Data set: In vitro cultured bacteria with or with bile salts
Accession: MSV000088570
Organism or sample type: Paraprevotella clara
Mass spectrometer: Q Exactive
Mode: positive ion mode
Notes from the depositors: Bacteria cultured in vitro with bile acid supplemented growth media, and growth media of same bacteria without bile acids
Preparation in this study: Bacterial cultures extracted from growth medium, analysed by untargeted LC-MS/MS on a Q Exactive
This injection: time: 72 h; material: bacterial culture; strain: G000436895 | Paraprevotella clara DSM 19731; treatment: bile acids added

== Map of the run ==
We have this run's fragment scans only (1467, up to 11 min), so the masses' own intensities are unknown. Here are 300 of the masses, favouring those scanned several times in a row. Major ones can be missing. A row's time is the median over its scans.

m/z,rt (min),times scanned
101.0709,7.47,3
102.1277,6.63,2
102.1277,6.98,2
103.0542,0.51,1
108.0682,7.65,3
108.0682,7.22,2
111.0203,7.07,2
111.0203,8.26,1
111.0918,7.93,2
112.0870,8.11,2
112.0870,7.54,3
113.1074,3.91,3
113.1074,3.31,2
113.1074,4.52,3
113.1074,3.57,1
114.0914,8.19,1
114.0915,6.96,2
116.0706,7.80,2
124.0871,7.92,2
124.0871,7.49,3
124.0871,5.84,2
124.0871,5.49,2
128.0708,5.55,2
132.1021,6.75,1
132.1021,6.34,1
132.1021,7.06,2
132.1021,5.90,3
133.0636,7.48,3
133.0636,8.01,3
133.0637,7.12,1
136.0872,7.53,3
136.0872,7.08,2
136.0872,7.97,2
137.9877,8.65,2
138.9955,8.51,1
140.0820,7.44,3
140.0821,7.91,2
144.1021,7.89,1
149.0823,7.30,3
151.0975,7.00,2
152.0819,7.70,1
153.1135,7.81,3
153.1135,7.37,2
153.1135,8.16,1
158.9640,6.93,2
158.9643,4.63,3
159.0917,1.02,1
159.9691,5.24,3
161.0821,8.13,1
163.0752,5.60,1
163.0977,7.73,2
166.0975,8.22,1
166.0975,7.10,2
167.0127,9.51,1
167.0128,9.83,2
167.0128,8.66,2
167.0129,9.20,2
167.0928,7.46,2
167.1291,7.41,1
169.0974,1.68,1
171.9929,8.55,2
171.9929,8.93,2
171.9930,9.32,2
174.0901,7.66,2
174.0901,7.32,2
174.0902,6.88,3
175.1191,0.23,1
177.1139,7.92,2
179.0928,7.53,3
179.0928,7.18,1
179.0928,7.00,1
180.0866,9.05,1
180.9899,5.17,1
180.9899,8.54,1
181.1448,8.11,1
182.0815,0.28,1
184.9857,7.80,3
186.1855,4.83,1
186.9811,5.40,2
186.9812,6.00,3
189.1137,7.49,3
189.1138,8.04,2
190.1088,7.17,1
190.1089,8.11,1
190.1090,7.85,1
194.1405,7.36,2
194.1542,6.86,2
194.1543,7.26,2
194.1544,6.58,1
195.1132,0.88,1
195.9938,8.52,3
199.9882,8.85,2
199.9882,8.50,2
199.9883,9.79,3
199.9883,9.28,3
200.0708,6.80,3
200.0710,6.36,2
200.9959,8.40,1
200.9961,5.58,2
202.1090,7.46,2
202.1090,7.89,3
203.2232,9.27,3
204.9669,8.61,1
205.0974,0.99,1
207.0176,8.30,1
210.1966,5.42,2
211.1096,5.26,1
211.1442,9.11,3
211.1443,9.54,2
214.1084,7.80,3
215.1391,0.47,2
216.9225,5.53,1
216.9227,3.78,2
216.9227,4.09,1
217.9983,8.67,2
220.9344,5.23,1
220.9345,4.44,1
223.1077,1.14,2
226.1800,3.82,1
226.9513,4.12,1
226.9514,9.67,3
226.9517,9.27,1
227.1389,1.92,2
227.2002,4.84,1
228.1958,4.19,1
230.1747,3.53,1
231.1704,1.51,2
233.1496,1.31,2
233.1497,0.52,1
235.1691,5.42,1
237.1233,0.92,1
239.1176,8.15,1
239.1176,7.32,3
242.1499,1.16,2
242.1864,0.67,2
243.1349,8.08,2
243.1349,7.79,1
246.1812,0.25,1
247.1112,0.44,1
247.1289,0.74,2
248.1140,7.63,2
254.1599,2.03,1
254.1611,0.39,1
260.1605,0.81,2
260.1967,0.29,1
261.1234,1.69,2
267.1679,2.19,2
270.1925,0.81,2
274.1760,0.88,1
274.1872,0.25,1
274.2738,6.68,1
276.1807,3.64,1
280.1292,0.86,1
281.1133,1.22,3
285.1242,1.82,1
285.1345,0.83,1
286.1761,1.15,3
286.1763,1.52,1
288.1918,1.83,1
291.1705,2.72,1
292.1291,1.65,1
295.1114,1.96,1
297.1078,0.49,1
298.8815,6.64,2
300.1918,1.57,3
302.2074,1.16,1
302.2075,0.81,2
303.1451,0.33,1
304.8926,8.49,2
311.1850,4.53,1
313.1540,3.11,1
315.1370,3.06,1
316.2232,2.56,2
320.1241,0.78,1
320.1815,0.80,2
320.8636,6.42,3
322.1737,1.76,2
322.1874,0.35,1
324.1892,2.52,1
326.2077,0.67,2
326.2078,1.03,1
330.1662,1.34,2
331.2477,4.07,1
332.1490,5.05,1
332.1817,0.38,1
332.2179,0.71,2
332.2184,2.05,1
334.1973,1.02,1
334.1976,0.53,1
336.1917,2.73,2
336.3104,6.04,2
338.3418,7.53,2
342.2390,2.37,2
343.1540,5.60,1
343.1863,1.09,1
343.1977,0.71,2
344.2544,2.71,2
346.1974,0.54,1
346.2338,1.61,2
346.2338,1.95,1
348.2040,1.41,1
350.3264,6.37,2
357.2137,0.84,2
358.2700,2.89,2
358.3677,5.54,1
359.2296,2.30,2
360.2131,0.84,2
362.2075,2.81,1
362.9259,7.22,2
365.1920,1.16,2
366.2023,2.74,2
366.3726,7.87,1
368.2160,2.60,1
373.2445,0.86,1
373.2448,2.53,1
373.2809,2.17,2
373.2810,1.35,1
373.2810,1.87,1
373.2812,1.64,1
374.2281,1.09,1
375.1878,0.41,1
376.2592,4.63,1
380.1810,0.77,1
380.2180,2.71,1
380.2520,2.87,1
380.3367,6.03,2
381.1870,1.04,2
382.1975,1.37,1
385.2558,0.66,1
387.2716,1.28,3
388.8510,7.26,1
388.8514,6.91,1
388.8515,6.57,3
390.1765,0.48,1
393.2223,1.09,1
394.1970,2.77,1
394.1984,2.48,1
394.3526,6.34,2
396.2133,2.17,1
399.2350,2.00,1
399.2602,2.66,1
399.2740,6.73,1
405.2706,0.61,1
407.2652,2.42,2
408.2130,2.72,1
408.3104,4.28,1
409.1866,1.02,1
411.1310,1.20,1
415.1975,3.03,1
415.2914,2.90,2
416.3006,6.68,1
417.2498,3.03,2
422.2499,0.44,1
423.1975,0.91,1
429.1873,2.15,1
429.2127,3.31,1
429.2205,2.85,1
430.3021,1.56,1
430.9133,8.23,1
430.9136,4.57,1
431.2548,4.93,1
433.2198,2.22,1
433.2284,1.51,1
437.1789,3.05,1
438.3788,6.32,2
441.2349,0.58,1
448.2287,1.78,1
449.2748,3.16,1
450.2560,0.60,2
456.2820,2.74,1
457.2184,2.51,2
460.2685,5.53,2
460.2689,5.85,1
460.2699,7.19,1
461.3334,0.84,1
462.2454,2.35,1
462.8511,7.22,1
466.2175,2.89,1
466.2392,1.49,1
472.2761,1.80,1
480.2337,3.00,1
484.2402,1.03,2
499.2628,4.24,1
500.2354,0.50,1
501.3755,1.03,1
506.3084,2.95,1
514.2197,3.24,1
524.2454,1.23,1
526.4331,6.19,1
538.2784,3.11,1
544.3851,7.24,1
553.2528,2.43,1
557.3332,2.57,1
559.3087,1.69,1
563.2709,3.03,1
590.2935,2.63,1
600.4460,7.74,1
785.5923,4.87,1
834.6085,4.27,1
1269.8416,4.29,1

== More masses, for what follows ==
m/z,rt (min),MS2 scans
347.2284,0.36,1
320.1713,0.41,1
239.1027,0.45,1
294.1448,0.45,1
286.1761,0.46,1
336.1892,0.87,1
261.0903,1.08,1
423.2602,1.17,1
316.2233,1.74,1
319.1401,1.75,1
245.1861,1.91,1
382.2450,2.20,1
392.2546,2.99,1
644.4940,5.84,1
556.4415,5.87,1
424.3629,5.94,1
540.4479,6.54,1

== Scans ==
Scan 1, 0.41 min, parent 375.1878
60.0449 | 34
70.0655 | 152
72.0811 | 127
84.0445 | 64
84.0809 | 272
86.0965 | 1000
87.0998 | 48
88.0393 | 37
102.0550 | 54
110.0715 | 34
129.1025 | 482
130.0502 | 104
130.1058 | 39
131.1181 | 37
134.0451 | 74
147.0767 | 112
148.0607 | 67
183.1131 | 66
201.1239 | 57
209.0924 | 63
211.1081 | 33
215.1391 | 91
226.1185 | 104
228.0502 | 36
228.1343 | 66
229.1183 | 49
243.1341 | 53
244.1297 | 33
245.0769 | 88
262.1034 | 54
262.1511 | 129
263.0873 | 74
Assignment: [M+H]+ of C15H26N4O7; a weak lead is Ile-Glu-Asn, CCC(C)C(N)C(=O)NC(CCC(=O)O)C(=O)NC(CC(N)=O)C(=O)O or something close to it. (p = 0.51).
Fragment ions: 70.0655 C4H8N+; 72.0811 C4H10N+; 84.0445 C4H6NO+; 84.0809 C5H10N+; 86.0965 C5H12N+; 102.0550 C4H8NO2+; 129.1025 C6H13N2O+; 130.0502 C5H8NO3+; 134.0451 C4H8NO4+; 147.0767 C5H11N2O3+; 148.0607 C5H10NO4+; 183.1131 C9H15N2O2+; 201.1239 C9H17N2O3+; 209.0924 C10H13N2O3+; 215.1391 C10H19N2O3+; 226.1185 C10H16N3O3+; 228.1343 C10H18N3O3+; 229.1183 C10H17N2O4+; 243.1341 C11H19N2O4+; 245.0769 C9H13N2O6+; 262.1034 C9H16N3O6+; 263.0873 C9H15N2O7+

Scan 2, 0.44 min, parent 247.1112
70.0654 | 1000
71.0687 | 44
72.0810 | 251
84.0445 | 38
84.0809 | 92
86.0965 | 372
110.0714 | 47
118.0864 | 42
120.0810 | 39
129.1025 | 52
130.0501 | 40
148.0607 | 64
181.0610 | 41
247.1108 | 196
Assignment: [M+H]+ of C10H18N2O3S; probably Prolyl-Methionine, CSCCC(NC(=O)C1CCCN1)C(=O)O or a near isomer. (p = 0.74). Likely class: Carboxylic acids and derivatives.
Fragment ions: 70.0654 C4H8N+; 72.0810 C4H10N+; 84.0809 C5H10N+; 86.0965 C5H12N+; 118.0864 C5H12NO2+; 129.1025 C6H13N2O+; 247.1108 C10H19N2O3S+ (precursor)

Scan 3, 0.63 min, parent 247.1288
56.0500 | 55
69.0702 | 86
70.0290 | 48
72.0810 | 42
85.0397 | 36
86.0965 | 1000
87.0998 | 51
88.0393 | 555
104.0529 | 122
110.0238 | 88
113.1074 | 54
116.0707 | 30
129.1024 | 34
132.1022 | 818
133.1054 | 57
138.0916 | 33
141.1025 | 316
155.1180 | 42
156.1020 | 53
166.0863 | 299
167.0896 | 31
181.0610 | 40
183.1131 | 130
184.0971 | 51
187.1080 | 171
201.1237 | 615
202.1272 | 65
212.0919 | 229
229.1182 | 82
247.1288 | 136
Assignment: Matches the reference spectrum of aspartylleucine. Formula C10H18N2O5, ion [M+H]+, structure CC(C)CC(NC(=O)C(N)CC(=O)O)C(=O)O. No standard was run, so an isomer is possible. Belongs to Carboxylic acids and derivatives.
Fragment ions: 56.0500 C3H6N+; 69.0702 C5H9+; 70.0290 C3H4NO+; 72.0810 C4H10N+; 85.0397 C3H5N2O+; 86.0965 C5H12N+; 88.0393 C3H6NO2+; 110.0238 C5H4NO2+; 113.1074 C6H13N2+; 116.0707 C5H10NO2+; 129.1024 C6H13N2O+; 132.1022 C6H14NO2+; 141.1025 C7H13N2O+; 155.1180 C8H15N2O+ (C2H4O4 lost); 156.1020 C8H14NO2+ (C2H5NO3 lost); 166.0863 C9H12NO2+; 183.1131 C9H15N2O2+ (CH2O2 + H2O lost); 184.0971 C9H14NO3+ (CH5NO2 lost); 187.1080 C8H15N2O3+ (C2H4O2 lost); 201.1237 C9H17N2O3+ (CH2O2 lost); 212.0919 C10H14NO4+ (H2O + NH3 lost); 229.1182 C10H17N2O4+ (H2O lost); 247.1288 C10H19N2O5+ (precursor)

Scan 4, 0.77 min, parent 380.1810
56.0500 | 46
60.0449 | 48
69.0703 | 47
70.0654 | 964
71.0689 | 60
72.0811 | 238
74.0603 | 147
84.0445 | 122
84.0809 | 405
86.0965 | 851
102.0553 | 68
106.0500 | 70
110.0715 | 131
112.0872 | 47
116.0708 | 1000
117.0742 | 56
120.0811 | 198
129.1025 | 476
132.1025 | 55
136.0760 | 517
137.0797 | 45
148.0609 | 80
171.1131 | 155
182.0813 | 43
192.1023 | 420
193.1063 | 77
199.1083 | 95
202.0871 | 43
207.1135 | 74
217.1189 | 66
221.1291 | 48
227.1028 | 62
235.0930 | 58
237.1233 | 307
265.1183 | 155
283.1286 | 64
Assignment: [M+H]+ of C18H25N3O6; a weak lead is Tyr-Thr-Pro, CC(O)C(NC(=O)C(N)Cc1ccc(O)cc1)C(=O)N1CCCC1C(=O)O or something close to it. (p = 0.52). Likely class: Carboxylic acids and derivatives.
Structure candidates for C18H25N3O6 [M+H]+, most likely first: Tyr-Thr-Pro, CC(O)C(NC(=O)C(N)Cc1ccc(O)cc1)C(=O)N1CCCC1C(=O)O: 0.11; not listed: 0.89
Fragment ions: 56.0500 C3H6N+; 60.0449 C2H6NO+; 69.0703 C5H9+; 70.0654 C4H8N+; 72.0811 C4H10N+; 74.0603 C3H8NO+; 84.0445 C4H6NO+; 84.0809 C5H10N+; 86.0965 C5H12N+; 102.0553 C4H8NO2+; 106.0500 C3H8NO3+; 110.0715 C5H8N3+; 112.0872 C5H10N3+; 116.0708 C5H10NO2+; 120.0811 C8H10N+; 129.1025 C6H13N2O+; 132.1025 C6H14NO2+; 136.0760 C8H10NO+; 148.0609 C5H10NO4+; 171.1131 C8H15N2O2+; 182.0813 C9H12NO3+; 192.1023 C11H14NO2+; 199.1083 C9H15N2O3+; 202.0871 C12H12NO2+; 207.1135 C11H15N2O2+; 217.1189 C9H17N2O4+; 221.1291 C12H17N2O2+; 227.1028 C10H15N2O4+; 235.0930 C8H15N2O6+; 237.1233 C12H17N2O3+; 265.1183 C13H17N2O4+; 283.1286 C13H19N2O5+ (C5H7NO lost)

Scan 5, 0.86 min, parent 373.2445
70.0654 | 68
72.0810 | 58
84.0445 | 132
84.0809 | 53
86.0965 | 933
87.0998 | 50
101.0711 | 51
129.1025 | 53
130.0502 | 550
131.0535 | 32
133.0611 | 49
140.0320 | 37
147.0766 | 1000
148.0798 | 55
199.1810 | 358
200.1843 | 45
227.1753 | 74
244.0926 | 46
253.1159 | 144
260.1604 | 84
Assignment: [M+H]+ of C17H32N4O5; a weak lead is Ile-Ile-Gln, CCC(C)C(N)C(=O)NC(C(=O)NC(CCC(N)=O)C(=O)O)C(C)CC or something close to it. (p = 0.52).
Structure candidates for C17H32N4O5 [M+H]+, most likely first: Ile-Ile-Gln, CCC(C)C(N)C(=O)NC(C(=O)NC(CCC(N)=O)C(=O)O)C(C)CC: 0.12; Ile-Leu-Gln, CCC(C)C(N)C(=O)NC(CC(C)C)C(=O)NC(CCC(N)=O)C(=O)O: 0.04; Leu-Leu-Gln, CC(C)CC(N)C(=O)NC(CC(C)C)C(=O)NC(CCC(N)=O)C(=O)O: 0.03; not listed: 0.81
Fragment ions: 70.0654 C4H8N+; 72.0810 C4H10N+; 84.0445 C4H6NO+; 84.0809 C5H10N+; 86.0965 C5H12N+; 101.0711 C4H9N2O+; 129.1025 C6H13N2O+; 130.0502 C5H8NO3+; 133.0611 C4H9N2O3+; 147.0766 C5H11N2O3+; 199.1810 C11H23N2O+; 227.1753 C12H23N2O2+; 244.0926 C9H14N3O5+; 260.1604 C11H22N3O4+

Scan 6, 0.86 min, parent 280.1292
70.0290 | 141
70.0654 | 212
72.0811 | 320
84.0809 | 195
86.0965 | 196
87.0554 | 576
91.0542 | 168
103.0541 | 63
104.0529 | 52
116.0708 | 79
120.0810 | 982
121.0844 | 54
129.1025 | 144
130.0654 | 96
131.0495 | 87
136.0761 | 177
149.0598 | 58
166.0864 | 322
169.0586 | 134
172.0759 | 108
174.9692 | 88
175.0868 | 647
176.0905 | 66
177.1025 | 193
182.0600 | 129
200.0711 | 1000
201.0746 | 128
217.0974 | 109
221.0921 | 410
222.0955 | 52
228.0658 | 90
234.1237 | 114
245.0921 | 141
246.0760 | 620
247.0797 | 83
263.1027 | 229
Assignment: C13H17N3O4, seen as [M+H]+. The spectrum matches asparaginyl-phenylalanine, c1ccc(CC(NC(=O)C(N)CC(N)=O)C(=O)O)cc1 (MSI level 2).
Fragment ions: 70.0290 C3H4NO+; 70.0654 C4H8N+; 72.0811 C4H10N+; 84.0809 C5H10N+; 86.0965 C5H12N+; 87.0554 C3H7N2O+; 91.0542 C7H7+ benzyl/tropylium; 103.0541 C8H7+; 120.0810 C8H10N+ phenylalanine immonium; 130.0654 C9H8N+; 131.0495 C9H7O+; 149.0598 C9H9O2+ from *C(Cc1ccccc1)C(=O)O; 166.0864 C9H12NO2+ from *NC(Cc1ccccc1)C(=O)O; 172.0759 C11H10NO+; 175.0868 C10H11N2O+; 177.1025 C10H13N2O+; 182.0600 C12H8NO+; 200.0711 C12H10NO2+; 217.0974 C12H13N2O2+ (CH5NO2 lost); 221.0921 C11H13N2O3+ from *C(N)C(=O)NC(Cc1ccccc1)C(=O)O; 234.1237 C12H16N3O2+ (CH2O2 lost); 245.0921 C13H13N2O3+ (H2O + NH3 lost); 263.1027 C13H15N2O4+ (NH3 lost)

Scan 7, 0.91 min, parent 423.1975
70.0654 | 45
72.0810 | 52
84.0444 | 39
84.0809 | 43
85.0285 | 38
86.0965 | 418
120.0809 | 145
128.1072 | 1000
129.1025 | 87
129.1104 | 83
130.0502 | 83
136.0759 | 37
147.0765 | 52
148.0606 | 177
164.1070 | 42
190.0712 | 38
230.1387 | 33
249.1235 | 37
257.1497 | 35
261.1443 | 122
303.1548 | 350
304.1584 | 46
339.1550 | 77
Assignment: [M+H]+ of C17H30N2O10; a weak lead is N-Fructosyl isoleucylglutamate, CCC(C)C(NCC1(O)OCC(O)C(O)C1O)C(=O)NC(CCC(=O)O)C(=O)O or something close to it. (p = 0.55). Likely class: Carboxylic acids and derivatives.
Structure candidates for C17H30N2O10 [M+H]+, most likely first: N-Fructosyl isoleucylglutamate, CCC(C)C(NCC1(O)OCC(O)C(O)C1O)C(=O)NC(CCC(=O)O)C(=O)O: 0.17; not listed: 0.83
Fragment ions: 70.0654 C4H8N+; 72.0810 C4H10N+; 84.0809 C5H10N+; 86.0965 C5H12N+; 120.0809 C8H10N+; 128.1072 C7H14NO+; 129.1025 C6H13N2O+; 130.0502 C5H8NO3+; 147.0765 C5H11N2O3+; 148.0606 C5H10NO4+; 164.1070 C10H14NO+; 261.1443 C11H21N2O5+; 303.1548 C13H23N2O6+; 339.1550 C16H23N2O6+

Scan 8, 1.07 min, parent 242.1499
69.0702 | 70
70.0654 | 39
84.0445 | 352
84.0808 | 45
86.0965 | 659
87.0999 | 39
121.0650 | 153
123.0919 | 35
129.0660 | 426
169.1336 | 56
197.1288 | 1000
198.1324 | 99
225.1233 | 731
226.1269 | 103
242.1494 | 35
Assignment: [M+H]+ of C11H19N3O3; a weak lead is CC(C)CC1NC(=O)C(CCC(N)=O)NC1=O or something close to it. (p = 0.63).
Fragment ions: 69.0702 C5H9+; 84.0445 C4H6NO+; 84.0808 C5H10N+; 86.0965 C5H12N+; 121.0650 C8H9O+; 129.0660 C5H9N2O2+; 169.1336 C9H17N2O+ (C2H3NO2 lost); 197.1288 C10H17N2O2+ (CH3NO lost); 225.1233 C11H17N2O3+ (NH3 lost); 242.1494 C11H20N3O3+ (precursor)

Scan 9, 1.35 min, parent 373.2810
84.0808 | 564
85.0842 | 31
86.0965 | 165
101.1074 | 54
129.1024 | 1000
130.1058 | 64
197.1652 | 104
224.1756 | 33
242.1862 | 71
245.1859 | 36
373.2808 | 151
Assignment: [M+H]+ of C18H36N4O4; a weak lead is Leu-Lys-Leu, CC(C)CC(N)C(=O)NC(CCCCN)C(=O)NC(CC(C)C)C(=O)O or something close to it. (p = 0.52). Likely class: Polypeptides.
Fragment ions: 84.0808 C5H10N+; 86.0965 C5H12N+; 101.1074 C5H13N2+; 129.1024 C6H13N2O+; 197.1652 C11H21N2O+; 242.1862 C12H24N3O2+; 373.2808 C18H37N4O4+ (precursor)

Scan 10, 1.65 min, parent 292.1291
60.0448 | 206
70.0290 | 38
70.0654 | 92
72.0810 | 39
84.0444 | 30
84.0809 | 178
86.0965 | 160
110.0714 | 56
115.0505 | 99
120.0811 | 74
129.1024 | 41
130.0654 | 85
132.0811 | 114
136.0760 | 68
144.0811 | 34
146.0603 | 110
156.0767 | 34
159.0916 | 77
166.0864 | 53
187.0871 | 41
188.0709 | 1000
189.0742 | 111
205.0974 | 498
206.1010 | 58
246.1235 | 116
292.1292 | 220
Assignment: [M+H]+ of C14H17N3O4; probably NC(CO)C(=O)NC(Cc1c[nH]c2ccccc12)C(=O)O or a near isomer. (p = 0.73). Likely class: Carboxylic acids and derivatives.
Fragment ions: 60.0448 C2H6NO+; 70.0654 C4H8N+; 84.0809 C5H10N+; 86.0965 C5H12N+; 110.0714 C5H8N3+; 115.0505 C4H7N2O2+; 120.0811 C8H10N+; 129.1024 C6H13N2O+; 130.0654 C9H8N+; 132.0811 C9H10N+; 136.0760 C8H10NO+; 146.0603 C9H8NO+; 159.0916 C10H11N2+; 166.0864 C9H12NO2+; 187.0871 C11H11N2O+; 188.0709 C11H10NO2+; 205.0974 C11H13N2O2+ (C3H5NO2 lost); 246.1235 C13H16N3O2+ (CH2O2 lost); 292.1292 C14H18N3O4+ (precursor)

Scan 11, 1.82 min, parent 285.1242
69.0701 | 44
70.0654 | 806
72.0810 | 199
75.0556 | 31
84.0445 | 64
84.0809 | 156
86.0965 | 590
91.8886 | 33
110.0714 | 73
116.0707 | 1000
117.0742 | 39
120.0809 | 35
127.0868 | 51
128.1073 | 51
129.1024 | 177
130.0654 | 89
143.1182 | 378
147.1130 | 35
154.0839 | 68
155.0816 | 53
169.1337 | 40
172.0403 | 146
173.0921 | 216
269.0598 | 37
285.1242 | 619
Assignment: [M+Na]+ of C11H22N2O3S; probably Leu-met, CSCCC(NC(=O)C(N)CC(C)C)C(=O)O or a near isomer. (p = 0.87). Likely class: Carboxylic acids and derivatives. This ion alone may not settle the call.
Fragment ions: 69.0701 C5H9+; 70.0654 C4H8N+; 72.0810 C4H10N+; 84.0445 C4H6NO+; 84.0809 C5H10N+; 86.0965 C5H12N+; 116.0707 C5H10NO2+; 127.0868 C6H11N2O+; 128.1073 C7H14NO+; 129.1024 C6H13N2O+; 130.0654 C9H8N+; 143.1182 C7H15N2O+; 154.0839 C6H13NNaO2+; 155.0816 C7H11N2O2+; 172.0403 C5H11NNaO2S+; 173.0921 C7H13N2O3+; 285.1242 C11H22N2NaO3S+ (precursor)

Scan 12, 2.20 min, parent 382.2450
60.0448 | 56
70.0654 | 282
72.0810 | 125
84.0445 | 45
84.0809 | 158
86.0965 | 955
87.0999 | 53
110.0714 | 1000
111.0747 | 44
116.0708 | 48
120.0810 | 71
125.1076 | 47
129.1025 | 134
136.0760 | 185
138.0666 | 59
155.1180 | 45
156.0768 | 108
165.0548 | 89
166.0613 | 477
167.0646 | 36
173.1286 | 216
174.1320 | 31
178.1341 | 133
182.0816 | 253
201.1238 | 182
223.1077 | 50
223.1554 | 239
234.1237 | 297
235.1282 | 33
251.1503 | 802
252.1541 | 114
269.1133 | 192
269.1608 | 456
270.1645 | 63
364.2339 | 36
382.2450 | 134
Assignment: [M+H]+ of C18H31N5O4; a weak lead is CCC(C)C(NC(=O)C(Cc1cnc[nH]1)NC(=O)C(N)CC(C)C)C(=O)O or something close to it. (p = 0.52).
Fragment ions: 60.0448 C2H6NO+; 70.0654 C4H8N+; 72.0810 C4H10N+; 84.0445 C4H6NO+; 84.0809 C5H10N+; 86.0965 C5H12N+; 110.0714 C5H8N3+; 116.0708 C5H10NO2+; 120.0810 C8H10N+; 125.1076 C7H13N2+; 129.1025 C6H13N2O+; 136.0760 C8H10NO+; 138.0666 C6H8N3O+; 155.1180 C8H15N2O+; 156.0768 C6H10N3O2+; 165.0548 C9H9O3+; 166.0613 C7H8N3O2+; 173.1286 C8H17N2O2+; 178.1341 C10H16N3+; 182.0816 C9H12NO3+; 201.1238 C9H17N2O3+; 223.1077 C11H15N2O3+; 223.1554 C11H19N4O+; 234.1237 C12H16N3O2+; 251.1503 C12H19N4O2+; 269.1608 C12H21N4O3+; 382.2450 C18H32N5O4+ (precursor)

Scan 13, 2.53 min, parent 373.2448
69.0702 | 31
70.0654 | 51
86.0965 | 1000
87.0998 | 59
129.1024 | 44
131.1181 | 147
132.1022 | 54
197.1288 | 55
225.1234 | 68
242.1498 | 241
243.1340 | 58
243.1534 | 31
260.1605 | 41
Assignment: [M+H]+ of C17H32N4O5; a weak lead is Gln-Leu-Ile, CCC(C)C(NC(=O)C(CC(C)C)NC(=O)C(N)CCC(N)=O)C(=O)O or something close to it. (p = 0.51). Likely class: Carboxylic acids and derivatives.
Fragment ions: 70.0654 C4H8N+; 86.0965 C5H12N+; 129.1024 C6H13N2O+; 131.1181 C6H15N2O+; 132.1022 C6H14NO2+; 197.1288 C10H17N2O2+; 225.1234 C11H17N2O3+; 242.1498 C11H20N3O3+; 243.1340 C11H19N2O4+; 260.1605 C11H22N3O4+

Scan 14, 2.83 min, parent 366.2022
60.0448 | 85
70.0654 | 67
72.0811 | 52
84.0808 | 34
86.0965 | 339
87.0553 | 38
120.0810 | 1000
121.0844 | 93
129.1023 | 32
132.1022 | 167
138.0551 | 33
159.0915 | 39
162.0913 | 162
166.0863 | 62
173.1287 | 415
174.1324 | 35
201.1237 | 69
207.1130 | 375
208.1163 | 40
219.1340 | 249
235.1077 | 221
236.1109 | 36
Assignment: [M+H]+ of C18H27N3O5; a weak lead is Leu-Ser-Phe, CC(C)CC(N)C(=O)NC(CO)C(=O)NC(Cc1ccccc1)C(=O)O or something close to it. (p = 0.52). Likely class: Polypeptides.
Fragment ions: 60.0448 C2H6NO+; 70.0654 C4H8N+; 72.0811 C4H10N+; 86.0965 C5H12N+; 120.0810 C8H10N+; 132.1022 C6H14NO2+; 162.0913 C10H12NO+; 166.0863 C9H12NO2+; 173.1287 C8H17N2O2+; 201.1237 C9H17N2O3+; 207.1130 C11H15N2O2+; 219.1340 C9H19N2O4+; 235.1077 C12H15N2O3+

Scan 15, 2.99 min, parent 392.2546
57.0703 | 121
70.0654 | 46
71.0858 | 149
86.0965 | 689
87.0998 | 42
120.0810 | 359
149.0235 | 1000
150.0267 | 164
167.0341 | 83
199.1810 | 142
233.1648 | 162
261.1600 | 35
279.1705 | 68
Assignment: [M+H]+ of C21H33N3O4; a weak lead is Leu-Leu-Phe, CC(C)CC(N)C(=O)NC(CC(C)C)C(=O)NC(Cc1ccccc1)C(=O)O or something close to it. (p = 0.52). Likely class: Polypeptides.
Structure candidates for C21H33N3O4 [M+H]+, most likely first: Leu-Leu-Phe, CC(C)CC(N)C(=O)NC(CC(C)C)C(=O)NC(Cc1ccccc1)C(=O)O: 0.23; Leu-Ile-Phe, CCC(C)C(NC(=O)C(N)CC(C)C)C(=O)NC(Cc1ccccc1)C(=O)O: 0.10; Ile-Leu-Phe, CCC(C)C(N)C(=O)NC(CC(C)C)C(=O)NC(Cc1ccccc1)C(=O)O: 0.06; Ile-Ile-Phe, CCC(C)C(N)C(=O)NC(C(=O)NC(Cc1ccccc1)C(=O)O)C(C)CC: 0.06; not listed: 0.55
Fragment ions: 57.0703 C4H9+; 70.0654 C4H8N+; 71.0858 C5H11+; 86.0965 C5H12N+; 120.0810 C8H10N+; 149.0235 C8H5O3+; 167.0341 C8H7O4+; 199.1810 C11H23N2O+; 233.1648 C14H21N2O+; 279.1705 C15H23N2O3+

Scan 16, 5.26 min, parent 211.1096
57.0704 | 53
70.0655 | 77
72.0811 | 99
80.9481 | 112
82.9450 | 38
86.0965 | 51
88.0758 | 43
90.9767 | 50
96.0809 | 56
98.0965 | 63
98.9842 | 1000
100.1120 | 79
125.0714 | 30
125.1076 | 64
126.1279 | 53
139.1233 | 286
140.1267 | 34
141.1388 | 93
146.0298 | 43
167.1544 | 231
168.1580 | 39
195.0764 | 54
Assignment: [M+H]+ of C8H19O4P; a weak lead is Di-n-butyl phosphate, CCCCOP(=O)(O)OCCCC or something close to it. (p = 0.67).
Structure candidates for C8H19O4P [M+H]+, most likely first: Di-n-butyl phosphate, CCCCOP(=O)(O)OCCCC: 0.41; 2-Ethylhexyl dihydrogen phosphate, CCCCC(CC)COP(=O)(O)O: 0.08; Octyl dihydrogen phosphate, CCCCCCCCOP(=O)(O)O: 0.06; not listed: 0.45
Fragment ions: 57.0704 C4H9+; 98.9842 H4O4P+

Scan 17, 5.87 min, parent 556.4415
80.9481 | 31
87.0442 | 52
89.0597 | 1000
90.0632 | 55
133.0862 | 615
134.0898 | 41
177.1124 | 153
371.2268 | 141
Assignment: [M+NH4]+ of C28H58O9; probably Octaethylene glycol monododecyl ether, CCCCCCCCCCCCOCCOCCOCCOCCOCCOCCOCCOCCO or a near isomer. (p = 0.73).
Fragment ions: 87.0442 C4H7O2+; 89.0597 C4H9O2+; 133.0862 C6H13O3+; 177.1124 C8H17O4+; 371.2268 C16H35O9+

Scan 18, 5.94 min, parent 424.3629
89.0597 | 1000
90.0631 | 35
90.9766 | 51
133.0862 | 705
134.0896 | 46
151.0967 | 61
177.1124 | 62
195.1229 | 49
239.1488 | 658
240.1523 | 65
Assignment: [M+NH4]+ of C22H46O6; probably Laureth-5, CCCCCCCCCCCCOCCOCCOCCOCCOCCO or a near isomer. (p = 0.78). Likely class: Organooxygen compounds.
Structure candidates for C22H46O6 [M+NH4]+, most likely first: Laureth-5, CCCCCCCCCCCCOCCOCCOCCOCCOCCO: 0.49; CCCCCCCCCCC(C)OCCOCCOCCOCCOCCO: 0.17; CCCCCCCCCC(CC)OCCOCCOCCOCCOCCO: 0.09; CCCCCCCC(CCCC)OCCOCCOCCOCCOCCO: 0.04; not listed: 0.21
Fragment ions: 151.0967 C6H15O4+; 195.1229 C8H19O5+; 239.1488 C10H23O6+

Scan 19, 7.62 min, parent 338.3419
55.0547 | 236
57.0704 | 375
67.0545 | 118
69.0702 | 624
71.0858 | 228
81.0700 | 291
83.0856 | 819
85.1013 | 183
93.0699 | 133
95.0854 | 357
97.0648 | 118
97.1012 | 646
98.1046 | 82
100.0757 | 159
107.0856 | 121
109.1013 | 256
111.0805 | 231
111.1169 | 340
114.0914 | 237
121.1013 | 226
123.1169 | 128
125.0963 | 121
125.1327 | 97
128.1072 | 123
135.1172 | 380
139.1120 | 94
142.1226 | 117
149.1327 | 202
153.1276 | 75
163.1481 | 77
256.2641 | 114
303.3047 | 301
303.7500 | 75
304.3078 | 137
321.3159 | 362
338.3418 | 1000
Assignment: Lipid FA 22:1 amide (C22H43NO, [M+H]+), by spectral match. Class: fatty acid amide.
Fragment ions: 55.0547 C4H7+; 57.0704 C4H9+; 67.0545 C5H7+; 69.0702 C5H9+; 71.0858 C5H11+; 81.0700 C6H9+; 83.0856 C6H11+; 85.1013 C6H13+; 93.0699 C7H9+; 95.0854 C7H11+; 97.0648 C6H9O+; 97.1012 C7H13+; 100.0757 C5H10NO+; 107.0856 C8H11+; 109.1013 C8H13+; 111.0805 C7H11O+; 111.1169 C8H15+; 114.0914 C6H12NO+; 121.1013 C9H13+; 123.1169 C9H15+; 125.0963 C8H13O+; 125.1327 C9H17+; 128.1072 C7H14NO+; 135.1172 C10H15+; 139.1120 C9H15O+; 142.1226 C8H16NO+; 149.1327 C11H17+; 163.1481 C12H19+; 303.3047 C22H39+ (H2O + NH3 lost); 321.3159 C22H41O+ (NH3 lost); 338.3418 C22H44NO+ (precursor)

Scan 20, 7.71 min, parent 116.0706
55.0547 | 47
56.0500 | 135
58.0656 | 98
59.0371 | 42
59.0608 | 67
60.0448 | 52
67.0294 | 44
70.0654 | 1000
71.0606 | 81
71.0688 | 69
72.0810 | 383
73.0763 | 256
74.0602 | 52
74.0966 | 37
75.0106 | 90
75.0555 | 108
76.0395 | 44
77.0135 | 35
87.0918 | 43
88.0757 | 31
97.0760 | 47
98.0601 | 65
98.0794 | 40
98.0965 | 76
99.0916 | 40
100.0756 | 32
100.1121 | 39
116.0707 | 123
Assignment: [M+H]+ of C5H9NO2, probably Proline, O=C(O)C1CCCN1. (p = 0.71).
Structure candidates for C5H9NO2 [M+H]+, most likely first: Proline, O=C(O)C1CCCN1: 0.71; 2-(prop-1-enylamino)acetic acid, CC=CNCC(=O)O: 0.05; not listed: 0.24
Fragment ions: 55.0547 C4H7+ (CH3NO2 lost); 56.0500 C3H6N+ (C2H4O2 lost); 58.0656 C3H8N+ (C2H2O2 lost); 60.0448 C2H6NO+ (C3H4O lost); 70.0654 C4H8N+ pyrrolinium (proline/pyrrolidine immonium); 72.0810 C4H10N+ (CO2 lost); 74.0602 C3H8NO+ (C2H2O lost); 76.0395 C2H6NO2+ (C3H4 lost); 98.0601 C5H8NO+ (H2O lost); 116.0707 C5H10NO2+ (precursor)

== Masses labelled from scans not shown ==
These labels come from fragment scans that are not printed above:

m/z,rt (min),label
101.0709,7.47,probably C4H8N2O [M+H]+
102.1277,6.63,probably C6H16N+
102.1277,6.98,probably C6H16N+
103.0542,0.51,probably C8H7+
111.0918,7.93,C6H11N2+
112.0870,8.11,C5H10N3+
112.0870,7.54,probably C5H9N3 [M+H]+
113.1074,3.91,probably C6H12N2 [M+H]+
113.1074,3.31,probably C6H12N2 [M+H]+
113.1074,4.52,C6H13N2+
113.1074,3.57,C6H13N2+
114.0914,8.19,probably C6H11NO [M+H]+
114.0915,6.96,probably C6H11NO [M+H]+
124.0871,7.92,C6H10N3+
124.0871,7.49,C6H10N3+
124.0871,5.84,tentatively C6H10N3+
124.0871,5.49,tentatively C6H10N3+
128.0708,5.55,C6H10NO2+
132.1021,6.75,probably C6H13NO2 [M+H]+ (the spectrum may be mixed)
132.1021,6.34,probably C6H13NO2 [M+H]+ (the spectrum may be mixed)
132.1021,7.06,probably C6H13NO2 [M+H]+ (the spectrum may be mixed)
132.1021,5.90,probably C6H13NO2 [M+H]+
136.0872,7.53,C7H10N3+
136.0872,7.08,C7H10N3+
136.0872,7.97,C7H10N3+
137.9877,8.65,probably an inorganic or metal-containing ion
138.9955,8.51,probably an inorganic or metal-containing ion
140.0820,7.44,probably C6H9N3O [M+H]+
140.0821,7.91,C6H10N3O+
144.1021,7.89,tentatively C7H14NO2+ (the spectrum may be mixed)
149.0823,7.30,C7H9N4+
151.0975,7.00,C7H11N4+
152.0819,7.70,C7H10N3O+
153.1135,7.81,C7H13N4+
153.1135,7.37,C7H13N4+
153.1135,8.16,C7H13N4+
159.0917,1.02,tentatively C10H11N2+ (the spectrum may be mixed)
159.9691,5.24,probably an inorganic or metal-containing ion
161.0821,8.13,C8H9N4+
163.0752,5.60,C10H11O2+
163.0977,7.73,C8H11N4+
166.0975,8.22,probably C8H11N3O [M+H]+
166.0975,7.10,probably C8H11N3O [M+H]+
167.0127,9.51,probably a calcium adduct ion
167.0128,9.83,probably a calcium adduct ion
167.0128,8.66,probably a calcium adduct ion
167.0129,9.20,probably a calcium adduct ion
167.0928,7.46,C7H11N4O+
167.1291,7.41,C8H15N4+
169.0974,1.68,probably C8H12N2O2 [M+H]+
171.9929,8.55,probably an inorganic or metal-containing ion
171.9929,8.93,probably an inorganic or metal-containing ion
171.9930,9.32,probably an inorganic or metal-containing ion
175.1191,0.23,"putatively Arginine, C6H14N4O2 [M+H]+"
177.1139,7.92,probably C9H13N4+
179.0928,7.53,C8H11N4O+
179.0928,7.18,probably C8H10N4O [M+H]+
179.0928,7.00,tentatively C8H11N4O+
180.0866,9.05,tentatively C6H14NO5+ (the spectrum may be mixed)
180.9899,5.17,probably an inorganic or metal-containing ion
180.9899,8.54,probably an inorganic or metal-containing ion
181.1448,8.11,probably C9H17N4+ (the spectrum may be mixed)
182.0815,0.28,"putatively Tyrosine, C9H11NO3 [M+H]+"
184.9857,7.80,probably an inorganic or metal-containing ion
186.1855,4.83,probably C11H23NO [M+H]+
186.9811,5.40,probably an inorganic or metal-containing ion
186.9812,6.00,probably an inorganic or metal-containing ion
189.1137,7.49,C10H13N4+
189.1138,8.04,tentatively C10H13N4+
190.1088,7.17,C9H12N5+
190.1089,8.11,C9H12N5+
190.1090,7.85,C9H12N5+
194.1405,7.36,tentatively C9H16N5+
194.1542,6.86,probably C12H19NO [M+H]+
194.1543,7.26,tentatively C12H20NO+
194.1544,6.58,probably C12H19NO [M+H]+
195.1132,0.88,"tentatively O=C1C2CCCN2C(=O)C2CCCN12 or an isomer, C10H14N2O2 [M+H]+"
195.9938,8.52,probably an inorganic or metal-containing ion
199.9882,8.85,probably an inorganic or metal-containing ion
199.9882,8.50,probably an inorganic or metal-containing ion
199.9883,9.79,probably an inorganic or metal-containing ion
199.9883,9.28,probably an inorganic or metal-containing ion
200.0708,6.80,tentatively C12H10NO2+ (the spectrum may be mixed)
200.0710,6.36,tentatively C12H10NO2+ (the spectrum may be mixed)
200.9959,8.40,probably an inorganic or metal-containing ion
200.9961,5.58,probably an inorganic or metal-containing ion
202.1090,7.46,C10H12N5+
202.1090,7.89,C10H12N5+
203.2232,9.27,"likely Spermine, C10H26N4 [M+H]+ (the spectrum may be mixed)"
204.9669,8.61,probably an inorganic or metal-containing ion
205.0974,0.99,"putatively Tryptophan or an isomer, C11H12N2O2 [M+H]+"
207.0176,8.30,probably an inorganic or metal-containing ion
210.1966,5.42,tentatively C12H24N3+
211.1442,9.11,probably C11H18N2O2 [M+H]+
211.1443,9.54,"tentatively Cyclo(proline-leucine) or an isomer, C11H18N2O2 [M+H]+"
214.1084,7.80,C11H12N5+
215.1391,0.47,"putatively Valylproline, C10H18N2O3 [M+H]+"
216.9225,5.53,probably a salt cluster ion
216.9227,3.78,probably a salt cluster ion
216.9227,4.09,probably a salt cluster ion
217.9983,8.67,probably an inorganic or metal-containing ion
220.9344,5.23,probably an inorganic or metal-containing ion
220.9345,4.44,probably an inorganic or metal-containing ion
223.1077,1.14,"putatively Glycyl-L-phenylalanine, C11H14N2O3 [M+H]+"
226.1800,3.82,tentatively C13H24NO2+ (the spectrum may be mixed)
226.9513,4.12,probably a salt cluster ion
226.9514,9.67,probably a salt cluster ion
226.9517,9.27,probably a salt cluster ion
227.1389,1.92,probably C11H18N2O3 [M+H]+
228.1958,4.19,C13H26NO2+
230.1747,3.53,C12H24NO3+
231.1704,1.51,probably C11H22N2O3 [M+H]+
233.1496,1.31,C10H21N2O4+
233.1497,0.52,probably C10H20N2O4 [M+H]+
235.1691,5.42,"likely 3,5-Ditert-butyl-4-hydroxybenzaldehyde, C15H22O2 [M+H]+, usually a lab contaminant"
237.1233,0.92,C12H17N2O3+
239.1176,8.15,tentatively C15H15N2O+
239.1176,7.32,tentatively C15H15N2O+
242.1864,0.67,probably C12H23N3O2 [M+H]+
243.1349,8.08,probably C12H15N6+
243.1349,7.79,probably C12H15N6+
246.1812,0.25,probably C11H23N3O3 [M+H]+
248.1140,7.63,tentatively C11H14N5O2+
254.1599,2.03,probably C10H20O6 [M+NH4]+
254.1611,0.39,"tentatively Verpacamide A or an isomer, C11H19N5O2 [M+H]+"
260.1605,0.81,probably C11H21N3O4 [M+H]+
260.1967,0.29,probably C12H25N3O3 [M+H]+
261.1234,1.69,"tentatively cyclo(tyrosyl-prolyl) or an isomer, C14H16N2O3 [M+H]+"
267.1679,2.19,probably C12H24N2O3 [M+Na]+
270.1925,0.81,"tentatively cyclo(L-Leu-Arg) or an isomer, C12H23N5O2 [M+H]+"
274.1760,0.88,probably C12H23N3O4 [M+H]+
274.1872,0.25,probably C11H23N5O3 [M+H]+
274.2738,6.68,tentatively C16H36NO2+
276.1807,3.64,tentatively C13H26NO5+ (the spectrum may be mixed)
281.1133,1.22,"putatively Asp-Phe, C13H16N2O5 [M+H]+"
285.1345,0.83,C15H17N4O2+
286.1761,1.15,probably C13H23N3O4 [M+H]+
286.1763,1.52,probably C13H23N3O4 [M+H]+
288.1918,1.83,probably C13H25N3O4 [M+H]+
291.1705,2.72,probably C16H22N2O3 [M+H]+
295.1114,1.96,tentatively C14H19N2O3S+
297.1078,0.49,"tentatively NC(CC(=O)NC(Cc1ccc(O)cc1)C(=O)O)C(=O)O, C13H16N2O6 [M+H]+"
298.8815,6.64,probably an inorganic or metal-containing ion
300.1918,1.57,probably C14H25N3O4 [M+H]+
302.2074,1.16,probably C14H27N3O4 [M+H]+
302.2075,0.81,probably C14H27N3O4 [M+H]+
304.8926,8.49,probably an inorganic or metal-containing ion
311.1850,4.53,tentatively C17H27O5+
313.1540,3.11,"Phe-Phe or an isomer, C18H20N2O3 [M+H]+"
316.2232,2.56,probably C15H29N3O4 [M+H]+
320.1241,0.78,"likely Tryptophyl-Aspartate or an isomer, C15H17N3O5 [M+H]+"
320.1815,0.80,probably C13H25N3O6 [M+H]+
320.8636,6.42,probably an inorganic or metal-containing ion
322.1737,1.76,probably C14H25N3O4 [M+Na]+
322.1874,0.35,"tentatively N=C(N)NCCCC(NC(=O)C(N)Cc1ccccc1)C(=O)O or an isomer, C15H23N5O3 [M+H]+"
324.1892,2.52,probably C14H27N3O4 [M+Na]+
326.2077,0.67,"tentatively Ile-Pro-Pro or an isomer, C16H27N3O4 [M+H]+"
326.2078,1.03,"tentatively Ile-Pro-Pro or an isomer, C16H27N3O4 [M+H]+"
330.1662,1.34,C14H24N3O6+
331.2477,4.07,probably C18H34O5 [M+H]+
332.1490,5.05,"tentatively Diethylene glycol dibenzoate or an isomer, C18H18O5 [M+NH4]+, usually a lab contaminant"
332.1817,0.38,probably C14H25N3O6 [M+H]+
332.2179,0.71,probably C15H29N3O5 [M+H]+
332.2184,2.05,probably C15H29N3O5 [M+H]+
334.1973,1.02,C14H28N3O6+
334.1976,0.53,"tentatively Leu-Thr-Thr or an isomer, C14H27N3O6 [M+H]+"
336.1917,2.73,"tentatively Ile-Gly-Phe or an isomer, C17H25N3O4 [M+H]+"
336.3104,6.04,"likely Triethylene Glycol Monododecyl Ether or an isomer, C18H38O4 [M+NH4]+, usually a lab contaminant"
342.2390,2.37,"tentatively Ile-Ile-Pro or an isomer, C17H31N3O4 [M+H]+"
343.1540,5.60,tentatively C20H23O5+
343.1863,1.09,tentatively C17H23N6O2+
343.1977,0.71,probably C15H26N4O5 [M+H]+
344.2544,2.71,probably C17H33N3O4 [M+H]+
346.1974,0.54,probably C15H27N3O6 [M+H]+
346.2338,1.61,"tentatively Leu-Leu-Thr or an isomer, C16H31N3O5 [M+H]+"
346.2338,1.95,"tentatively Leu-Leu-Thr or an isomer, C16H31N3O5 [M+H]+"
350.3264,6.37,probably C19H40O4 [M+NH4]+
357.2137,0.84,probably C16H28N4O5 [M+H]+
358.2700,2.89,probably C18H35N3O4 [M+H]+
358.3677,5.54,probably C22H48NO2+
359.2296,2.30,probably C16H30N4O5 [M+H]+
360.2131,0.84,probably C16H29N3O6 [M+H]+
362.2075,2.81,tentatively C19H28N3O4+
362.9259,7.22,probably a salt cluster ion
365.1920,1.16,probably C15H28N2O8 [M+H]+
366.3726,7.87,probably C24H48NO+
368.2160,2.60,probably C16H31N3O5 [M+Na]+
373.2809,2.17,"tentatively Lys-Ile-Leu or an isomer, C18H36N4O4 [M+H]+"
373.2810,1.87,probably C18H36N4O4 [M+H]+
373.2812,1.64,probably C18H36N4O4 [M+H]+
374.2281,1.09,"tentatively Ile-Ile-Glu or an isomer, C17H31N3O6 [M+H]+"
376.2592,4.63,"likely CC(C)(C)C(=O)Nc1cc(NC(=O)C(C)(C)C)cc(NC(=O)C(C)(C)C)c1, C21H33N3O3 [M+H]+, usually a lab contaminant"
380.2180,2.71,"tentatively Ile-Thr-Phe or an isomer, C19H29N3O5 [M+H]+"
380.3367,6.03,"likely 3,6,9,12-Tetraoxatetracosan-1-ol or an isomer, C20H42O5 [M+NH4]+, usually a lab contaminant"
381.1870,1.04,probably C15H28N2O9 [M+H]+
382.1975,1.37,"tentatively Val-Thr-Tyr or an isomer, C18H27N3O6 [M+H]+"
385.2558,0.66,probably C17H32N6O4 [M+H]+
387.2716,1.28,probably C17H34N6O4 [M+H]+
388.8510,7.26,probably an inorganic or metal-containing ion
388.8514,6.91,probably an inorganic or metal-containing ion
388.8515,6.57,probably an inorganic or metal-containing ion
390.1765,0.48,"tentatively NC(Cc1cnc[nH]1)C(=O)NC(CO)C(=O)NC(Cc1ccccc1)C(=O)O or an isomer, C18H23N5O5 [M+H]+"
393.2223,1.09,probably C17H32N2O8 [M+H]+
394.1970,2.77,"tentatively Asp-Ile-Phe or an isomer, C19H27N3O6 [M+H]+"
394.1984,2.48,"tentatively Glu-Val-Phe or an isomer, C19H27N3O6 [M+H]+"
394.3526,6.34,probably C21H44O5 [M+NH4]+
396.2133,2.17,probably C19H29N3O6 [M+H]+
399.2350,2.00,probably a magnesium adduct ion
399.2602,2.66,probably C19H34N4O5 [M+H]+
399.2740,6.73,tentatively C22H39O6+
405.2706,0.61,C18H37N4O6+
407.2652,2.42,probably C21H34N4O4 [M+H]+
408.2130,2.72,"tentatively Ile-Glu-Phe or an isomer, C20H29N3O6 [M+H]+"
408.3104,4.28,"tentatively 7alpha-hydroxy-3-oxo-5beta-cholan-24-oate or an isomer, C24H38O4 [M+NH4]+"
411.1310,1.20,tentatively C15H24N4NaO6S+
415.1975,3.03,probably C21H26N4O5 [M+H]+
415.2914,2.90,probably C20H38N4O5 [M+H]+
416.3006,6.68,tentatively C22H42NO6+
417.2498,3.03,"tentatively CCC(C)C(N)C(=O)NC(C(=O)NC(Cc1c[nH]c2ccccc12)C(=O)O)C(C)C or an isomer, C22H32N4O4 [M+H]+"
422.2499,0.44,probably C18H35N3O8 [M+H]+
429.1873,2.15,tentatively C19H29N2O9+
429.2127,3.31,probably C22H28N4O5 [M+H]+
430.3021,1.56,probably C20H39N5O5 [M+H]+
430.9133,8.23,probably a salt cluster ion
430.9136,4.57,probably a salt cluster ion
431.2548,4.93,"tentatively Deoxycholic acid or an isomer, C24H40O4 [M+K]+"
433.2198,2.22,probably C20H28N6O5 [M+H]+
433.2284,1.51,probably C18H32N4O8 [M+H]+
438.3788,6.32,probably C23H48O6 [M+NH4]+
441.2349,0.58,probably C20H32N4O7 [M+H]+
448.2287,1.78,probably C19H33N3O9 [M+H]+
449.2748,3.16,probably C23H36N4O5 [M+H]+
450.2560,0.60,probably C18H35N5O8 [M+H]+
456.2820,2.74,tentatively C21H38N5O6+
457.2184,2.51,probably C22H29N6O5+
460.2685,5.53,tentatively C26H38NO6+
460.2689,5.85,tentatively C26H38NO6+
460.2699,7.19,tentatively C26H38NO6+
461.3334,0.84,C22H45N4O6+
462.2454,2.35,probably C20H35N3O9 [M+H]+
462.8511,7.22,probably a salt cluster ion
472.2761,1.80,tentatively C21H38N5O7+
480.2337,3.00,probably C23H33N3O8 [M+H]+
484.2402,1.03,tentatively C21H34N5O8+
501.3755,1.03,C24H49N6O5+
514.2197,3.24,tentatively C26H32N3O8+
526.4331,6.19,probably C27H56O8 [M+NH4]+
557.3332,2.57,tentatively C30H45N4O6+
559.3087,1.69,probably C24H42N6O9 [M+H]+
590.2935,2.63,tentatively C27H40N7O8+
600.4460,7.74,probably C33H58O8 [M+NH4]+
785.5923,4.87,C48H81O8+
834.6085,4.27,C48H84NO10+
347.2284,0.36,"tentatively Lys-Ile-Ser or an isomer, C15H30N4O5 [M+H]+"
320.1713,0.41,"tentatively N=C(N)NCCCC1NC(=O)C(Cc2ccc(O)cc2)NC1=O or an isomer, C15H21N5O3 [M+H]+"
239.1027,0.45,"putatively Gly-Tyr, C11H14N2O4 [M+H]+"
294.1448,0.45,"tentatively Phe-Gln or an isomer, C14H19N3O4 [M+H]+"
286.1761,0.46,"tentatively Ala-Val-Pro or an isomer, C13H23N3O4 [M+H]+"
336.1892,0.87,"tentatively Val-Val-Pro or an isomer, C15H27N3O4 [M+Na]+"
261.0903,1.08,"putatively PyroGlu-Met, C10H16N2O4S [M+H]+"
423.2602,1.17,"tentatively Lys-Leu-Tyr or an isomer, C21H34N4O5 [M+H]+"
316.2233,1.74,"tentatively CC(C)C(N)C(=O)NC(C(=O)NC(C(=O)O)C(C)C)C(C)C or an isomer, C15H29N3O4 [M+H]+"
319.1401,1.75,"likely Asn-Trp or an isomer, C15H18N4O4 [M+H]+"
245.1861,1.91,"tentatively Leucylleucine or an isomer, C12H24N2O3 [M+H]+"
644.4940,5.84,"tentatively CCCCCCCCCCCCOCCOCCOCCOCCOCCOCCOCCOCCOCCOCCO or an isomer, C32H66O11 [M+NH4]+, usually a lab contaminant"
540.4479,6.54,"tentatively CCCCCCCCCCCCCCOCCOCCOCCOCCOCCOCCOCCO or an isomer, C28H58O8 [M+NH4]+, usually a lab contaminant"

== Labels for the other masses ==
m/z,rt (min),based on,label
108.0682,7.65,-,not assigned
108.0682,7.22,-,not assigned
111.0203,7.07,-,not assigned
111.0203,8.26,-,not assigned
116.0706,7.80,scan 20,"likely Proline, C5H9NO2 [M+H]+"
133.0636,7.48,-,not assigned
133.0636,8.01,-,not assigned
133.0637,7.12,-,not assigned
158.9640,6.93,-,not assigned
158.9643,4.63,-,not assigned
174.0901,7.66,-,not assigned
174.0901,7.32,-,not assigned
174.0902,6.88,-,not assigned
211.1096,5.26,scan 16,"tentatively Di-n-butyl phosphate or an isomer, C8H19O4P [M+H]+, usually a lab contaminant"
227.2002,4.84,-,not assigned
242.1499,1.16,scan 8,"tentatively CC(C)CC1NC(=O)C(CCC(N)=O)NC1=O or an isomer, C11H19N3O3 [M+H]+"
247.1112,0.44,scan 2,"likely Prolyl-Methionine or an isomer, C10H18N2O3S [M+H]+"
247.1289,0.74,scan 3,"putatively aspartylleucine or an isomer, C10H18N2O5 [M+H]+"
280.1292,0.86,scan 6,"putatively asparaginyl-phenylalanine, C13H17N3O4 [M+H]+"
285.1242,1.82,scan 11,"likely Leu-met or an isomer, C11H22N2O3S [M+Na]+"
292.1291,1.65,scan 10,"likely NC(CO)C(=O)NC(Cc1c[nH]c2ccccc12)C(=O)O or an isomer, C14H17N3O4 [M+H]+"
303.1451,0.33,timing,probably [M+H-NH3]+ of the molecule that gives 320.1713 (tentatively N=C(N)NCCCC1NC(=O)C(Cc2ccc(O)cc2)NC1=O or an isomer)
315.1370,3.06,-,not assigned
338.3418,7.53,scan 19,"putatively FA 22:1 amide, C22H43NO [M+H]+, usually a lab contaminant"
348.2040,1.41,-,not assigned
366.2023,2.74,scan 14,"tentatively Leu-Ser-Phe or an isomer, C18H27N3O5 [M+H]+"
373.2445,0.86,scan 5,"tentatively Ile-Ile-Gln or an isomer, C17H32N4O5 [M+H]+"
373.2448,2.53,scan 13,"tentatively Gln-Leu-Ile or an isomer, C17H32N4O5 [M+H]+"
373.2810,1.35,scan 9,"tentatively Leu-Lys-Leu or an isomer, C18H36N4O4 [M+H]+"
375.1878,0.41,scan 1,"tentatively Ile-Glu-Asn or an isomer, C15H26N4O7 [M+H]+"
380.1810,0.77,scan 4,"tentatively Tyr-Thr-Pro or an isomer, C18H25N3O6 [M+H]+"
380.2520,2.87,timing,probably [M+Na]+ of the molecule that gives 358.2700 (C18H35N3O4)
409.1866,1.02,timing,probably [2M+H]+ of the molecule that gives 205.0974 (putatively Tryptophan or an isomer)
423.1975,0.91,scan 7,"tentatively N-Fructosyl isoleucylglutamate or an isomer, C17H30N2O10 [M+H]+"
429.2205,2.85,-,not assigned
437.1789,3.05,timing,probably [M+Na]+ of the molecule that gives 415.1975 (C21H26N4O5)
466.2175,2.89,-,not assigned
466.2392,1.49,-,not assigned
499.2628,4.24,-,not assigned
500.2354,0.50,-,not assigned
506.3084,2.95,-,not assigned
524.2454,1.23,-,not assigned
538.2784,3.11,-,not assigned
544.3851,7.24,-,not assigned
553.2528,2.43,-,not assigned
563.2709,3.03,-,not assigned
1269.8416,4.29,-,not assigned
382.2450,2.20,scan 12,"tentatively CCC(C)C(NC(=O)C(Cc1cnc[nH]1)NC(=O)C(N)CC(C)C)C(=O)O or an isomer, C18H31N5O4 [M+H]+"
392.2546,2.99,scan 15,"tentatively Leu-Leu-Phe or an isomer, C21H33N3O4 [M+H]+"
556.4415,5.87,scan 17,"likely Octaethylene glycol monododecyl ether or an isomer, C28H58O9 [M+NH4]+, usually a lab contaminant"
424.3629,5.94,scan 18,"likely Laureth-5 or an isomer, C22H46O6 [M+NH4]+, usually a lab contaminant"

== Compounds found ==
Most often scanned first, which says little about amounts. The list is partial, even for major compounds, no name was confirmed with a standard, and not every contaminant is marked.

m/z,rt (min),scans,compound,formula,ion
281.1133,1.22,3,putatively Asp-Phe,C13H16N2O5,[M+H]+
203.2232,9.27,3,likely Spermine (the spectrum may be mixed),C10H26N4,[M+H]+
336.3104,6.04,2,"likely Triethylene Glycol Monododecyl Ether or an isomer, usually a lab contaminant",C18H38O4,[M+NH4]+
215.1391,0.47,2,putatively Valylproline,C10H18N2O3,[M+H]+
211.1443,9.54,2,tentatively Cyclo(proline-leucine) or an isomer,C11H18N2O2,[M+H]+
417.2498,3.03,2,tentatively CCC(C)C(N)C(=O)NC(C(=O)NC(Cc1c[nH]c2ccccc12)C(=O)O)C(C)C or an isomer,C22H32N4O4,[M+H]+
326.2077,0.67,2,tentatively Ile-Pro-Pro or an isomer,C16H27N3O4,[M+H]+
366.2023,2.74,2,tentatively Leu-Ser-Phe or an isomer,C18H27N3O5,[M+H]+
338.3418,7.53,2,"putatively FA 22:1 amide, usually a lab contaminant",C22H43NO,[M+H]+
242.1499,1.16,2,tentatively CC(C)CC1NC(=O)C(CCC(N)=O)NC1=O or an isomer,C11H19N3O3,[M+H]+
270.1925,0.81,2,tentatively cyclo(L-Leu-Arg) or an isomer,C12H23N5O2,[M+H]+
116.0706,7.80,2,likely Proline,C5H9NO2,[M+H]+
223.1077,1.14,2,putatively Glycyl-L-phenylalanine,C11H14N2O3,[M+H]+
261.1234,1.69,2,tentatively cyclo(tyrosyl-prolyl) or an isomer,C14H16N2O3,[M+H]+
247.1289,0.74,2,putatively aspartylleucine or an isomer,C10H18N2O5,[M+H]+
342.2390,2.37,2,tentatively Ile-Ile-Pro or an isomer,C17H31N3O4,[M+H]+
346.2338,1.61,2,tentatively Leu-Leu-Thr or an isomer,C16H31N3O5,[M+H]+
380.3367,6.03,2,"likely 3,6,9,12-Tetraoxatetracosan-1-ol or an isomer, usually a lab contaminant",C20H42O5,[M+NH4]+
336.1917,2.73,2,tentatively Ile-Gly-Phe or an isomer,C17H25N3O4,[M+H]+
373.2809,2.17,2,tentatively Lys-Ile-Leu or an isomer,C18H36N4O4,[M+H]+
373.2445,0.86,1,tentatively Ile-Ile-Gln or an isomer,C17H32N4O5,[M+H]+
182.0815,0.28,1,putatively Tyrosine,C9H11NO3,[M+H]+
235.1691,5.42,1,"likely 3,5-Ditert-butyl-4-hydroxybenzaldehyde, usually a lab contaminant",C15H22O2,[M+H]+
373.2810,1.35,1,tentatively Leu-Lys-Leu or an isomer,C18H36N4O4,[M+H]+
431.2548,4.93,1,tentatively Deoxycholic acid or an isomer,C24H40O4,[M+K]+
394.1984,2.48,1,tentatively Glu-Val-Phe or an isomer,C19H27N3O6,[M+H]+
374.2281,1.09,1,tentatively Ile-Ile-Glu or an isomer,C17H31N3O6,[M+H]+
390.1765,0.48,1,tentatively NC(Cc1cnc[nH]1)C(=O)NC(CO)C(=O)NC(Cc1ccccc1)C(=O)O or an isomer,C18H23N5O5,[M+H]+
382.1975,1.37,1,tentatively Val-Thr-Tyr or an isomer,C18H27N3O6,[M+H]+
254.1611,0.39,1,tentatively Verpacamide A or an isomer,C11H19N5O2,[M+H]+
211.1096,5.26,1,"tentatively Di-n-butyl phosphate or an isomer, usually a lab contaminant",C8H19O4P,[M+H]+
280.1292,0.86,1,putatively asparaginyl-phenylalanine,C13H17N3O4,[M+H]+
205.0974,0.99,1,putatively Tryptophan or an isomer,C11H12N2O2,[M+H]+
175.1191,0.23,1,putatively Arginine,C6H14N4O2,[M+H]+
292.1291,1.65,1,likely NC(CO)C(=O)NC(Cc1c[nH]c2ccccc12)C(=O)O or an isomer,C14H17N3O4,[M+H]+
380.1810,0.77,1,tentatively Tyr-Thr-Pro or an isomer,C18H25N3O6,[M+H]+
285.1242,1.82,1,likely Leu-met or an isomer,C11H22N2O3S,[M+Na]+
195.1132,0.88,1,tentatively O=C1C2CCCN2C(=O)C2CCCN12 or an isomer,C10H14N2O2,[M+H]+
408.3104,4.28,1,tentatively 7alpha-hydroxy-3-oxo-5beta-cholan-24-oate or an isomer,C24H38O4,[M+NH4]+
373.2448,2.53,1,tentatively Gln-Leu-Ile or an isomer,C17H32N4O5,[M+H]+
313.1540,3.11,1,Phe-Phe or an isomer,C18H20N2O3,[M+H]+
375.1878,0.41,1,tentatively Ile-Glu-Asn or an isomer,C15H26N4O7,[M+H]+
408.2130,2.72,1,tentatively Ile-Glu-Phe or an isomer,C20H29N3O6,[M+H]+
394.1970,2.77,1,tentatively Asp-Ile-Phe or an isomer,C19H27N3O6,[M+H]+
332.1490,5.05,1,"tentatively Diethylene glycol dibenzoate or an isomer, usually a lab contaminant",C18H18O5,[M+NH4]+
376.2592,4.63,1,"likely CC(C)(C)C(=O)Nc1cc(NC(=O)C(C)(C)C)cc(NC(=O)C(C)(C)C)c1, usually a lab contaminant",C21H33N3O3,[M+H]+
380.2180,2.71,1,tentatively Ile-Thr-Phe or an isomer,C19H29N3O5,[M+H]+
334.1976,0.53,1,tentatively Leu-Thr-Thr or an isomer,C14H27N3O6,[M+H]+
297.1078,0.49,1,tentatively NC(CC(=O)NC(Cc1ccc(O)cc1)C(=O)O)C(=O)O,C13H16N2O6,[M+H]+
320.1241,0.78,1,likely Tryptophyl-Aspartate or an isomer,C15H17N3O5,[M+H]+
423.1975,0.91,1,tentatively N-Fructosyl isoleucylglutamate or an isomer,C17H30N2O10,[M+H]+
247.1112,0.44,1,likely Prolyl-Methionine or an isomer,C10H18N2O3S,[M+H]+
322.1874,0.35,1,tentatively N=C(N)NCCCC(NC(=O)C(N)Cc1ccccc1)C(=O)O or an isomer,C15H23N5O3,[M+H]+
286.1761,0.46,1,tentatively Ala-Val-Pro or an isomer,C13H23N3O4,[M+H]+
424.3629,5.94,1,"likely Laureth-5 or an isomer, usually a lab contaminant",C22H46O6,[M+NH4]+
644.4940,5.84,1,"tentatively CCCCCCCCCCCCOCCOCCOCCOCCOCCOCCOCCOCCOCCOCCO or an isomer, usually a lab contaminant",C32H66O11,[M+NH4]+
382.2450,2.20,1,tentatively CCC(C)C(NC(=O)C(Cc1cnc[nH]1)NC(=O)C(N)CC(C)C)C(=O)O or an isomer,C18H31N5O4,[M+H]+
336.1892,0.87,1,tentatively Val-Val-Pro or an isomer,C15H27N3O4,[M+Na]+
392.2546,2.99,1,tentatively Leu-Leu-Phe or an isomer,C21H33N3O4,[M+H]+
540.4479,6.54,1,"tentatively CCCCCCCCCCCCCCOCCOCCOCCOCCOCCOCCOCCO or an isomer, usually a lab contaminant",C28H58O8,[M+NH4]+
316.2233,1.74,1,tentatively CC(C)C(N)C(=O)NC(C(=O)NC(C(=O)O)C(C)C)C(C)C or an isomer,C15H29N3O4,[M+H]+
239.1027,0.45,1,putatively Gly-Tyr,C11H14N2O4,[M+H]+
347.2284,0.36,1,tentatively Lys-Ile-Ser or an isomer,C15H30N4O5,[M+H]+
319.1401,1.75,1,likely Asn-Trp or an isomer,C15H18N4O4,[M+H]+
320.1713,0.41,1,tentatively N=C(N)NCCCC1NC(=O)C(Cc2ccc(O)cc2)NC1=O or an isomer,C15H21N5O3,[M+H]+
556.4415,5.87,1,"likely Octaethylene glycol monododecyl ether or an isomer, usually a lab contaminant",C28H58O9,[M+NH4]+
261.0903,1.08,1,putatively PyroGlu-Met,C10H16N2O4S,[M+H]+
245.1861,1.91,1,tentatively Leucylleucine or an isomer,C12H24N2O3,[M+H]+
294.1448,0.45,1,tentatively Phe-Gln or an isomer,C14H19N3O4,[M+H]+
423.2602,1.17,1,tentatively Lys-Leu-Tyr or an isomer,C21H34N4O5,[M+H]+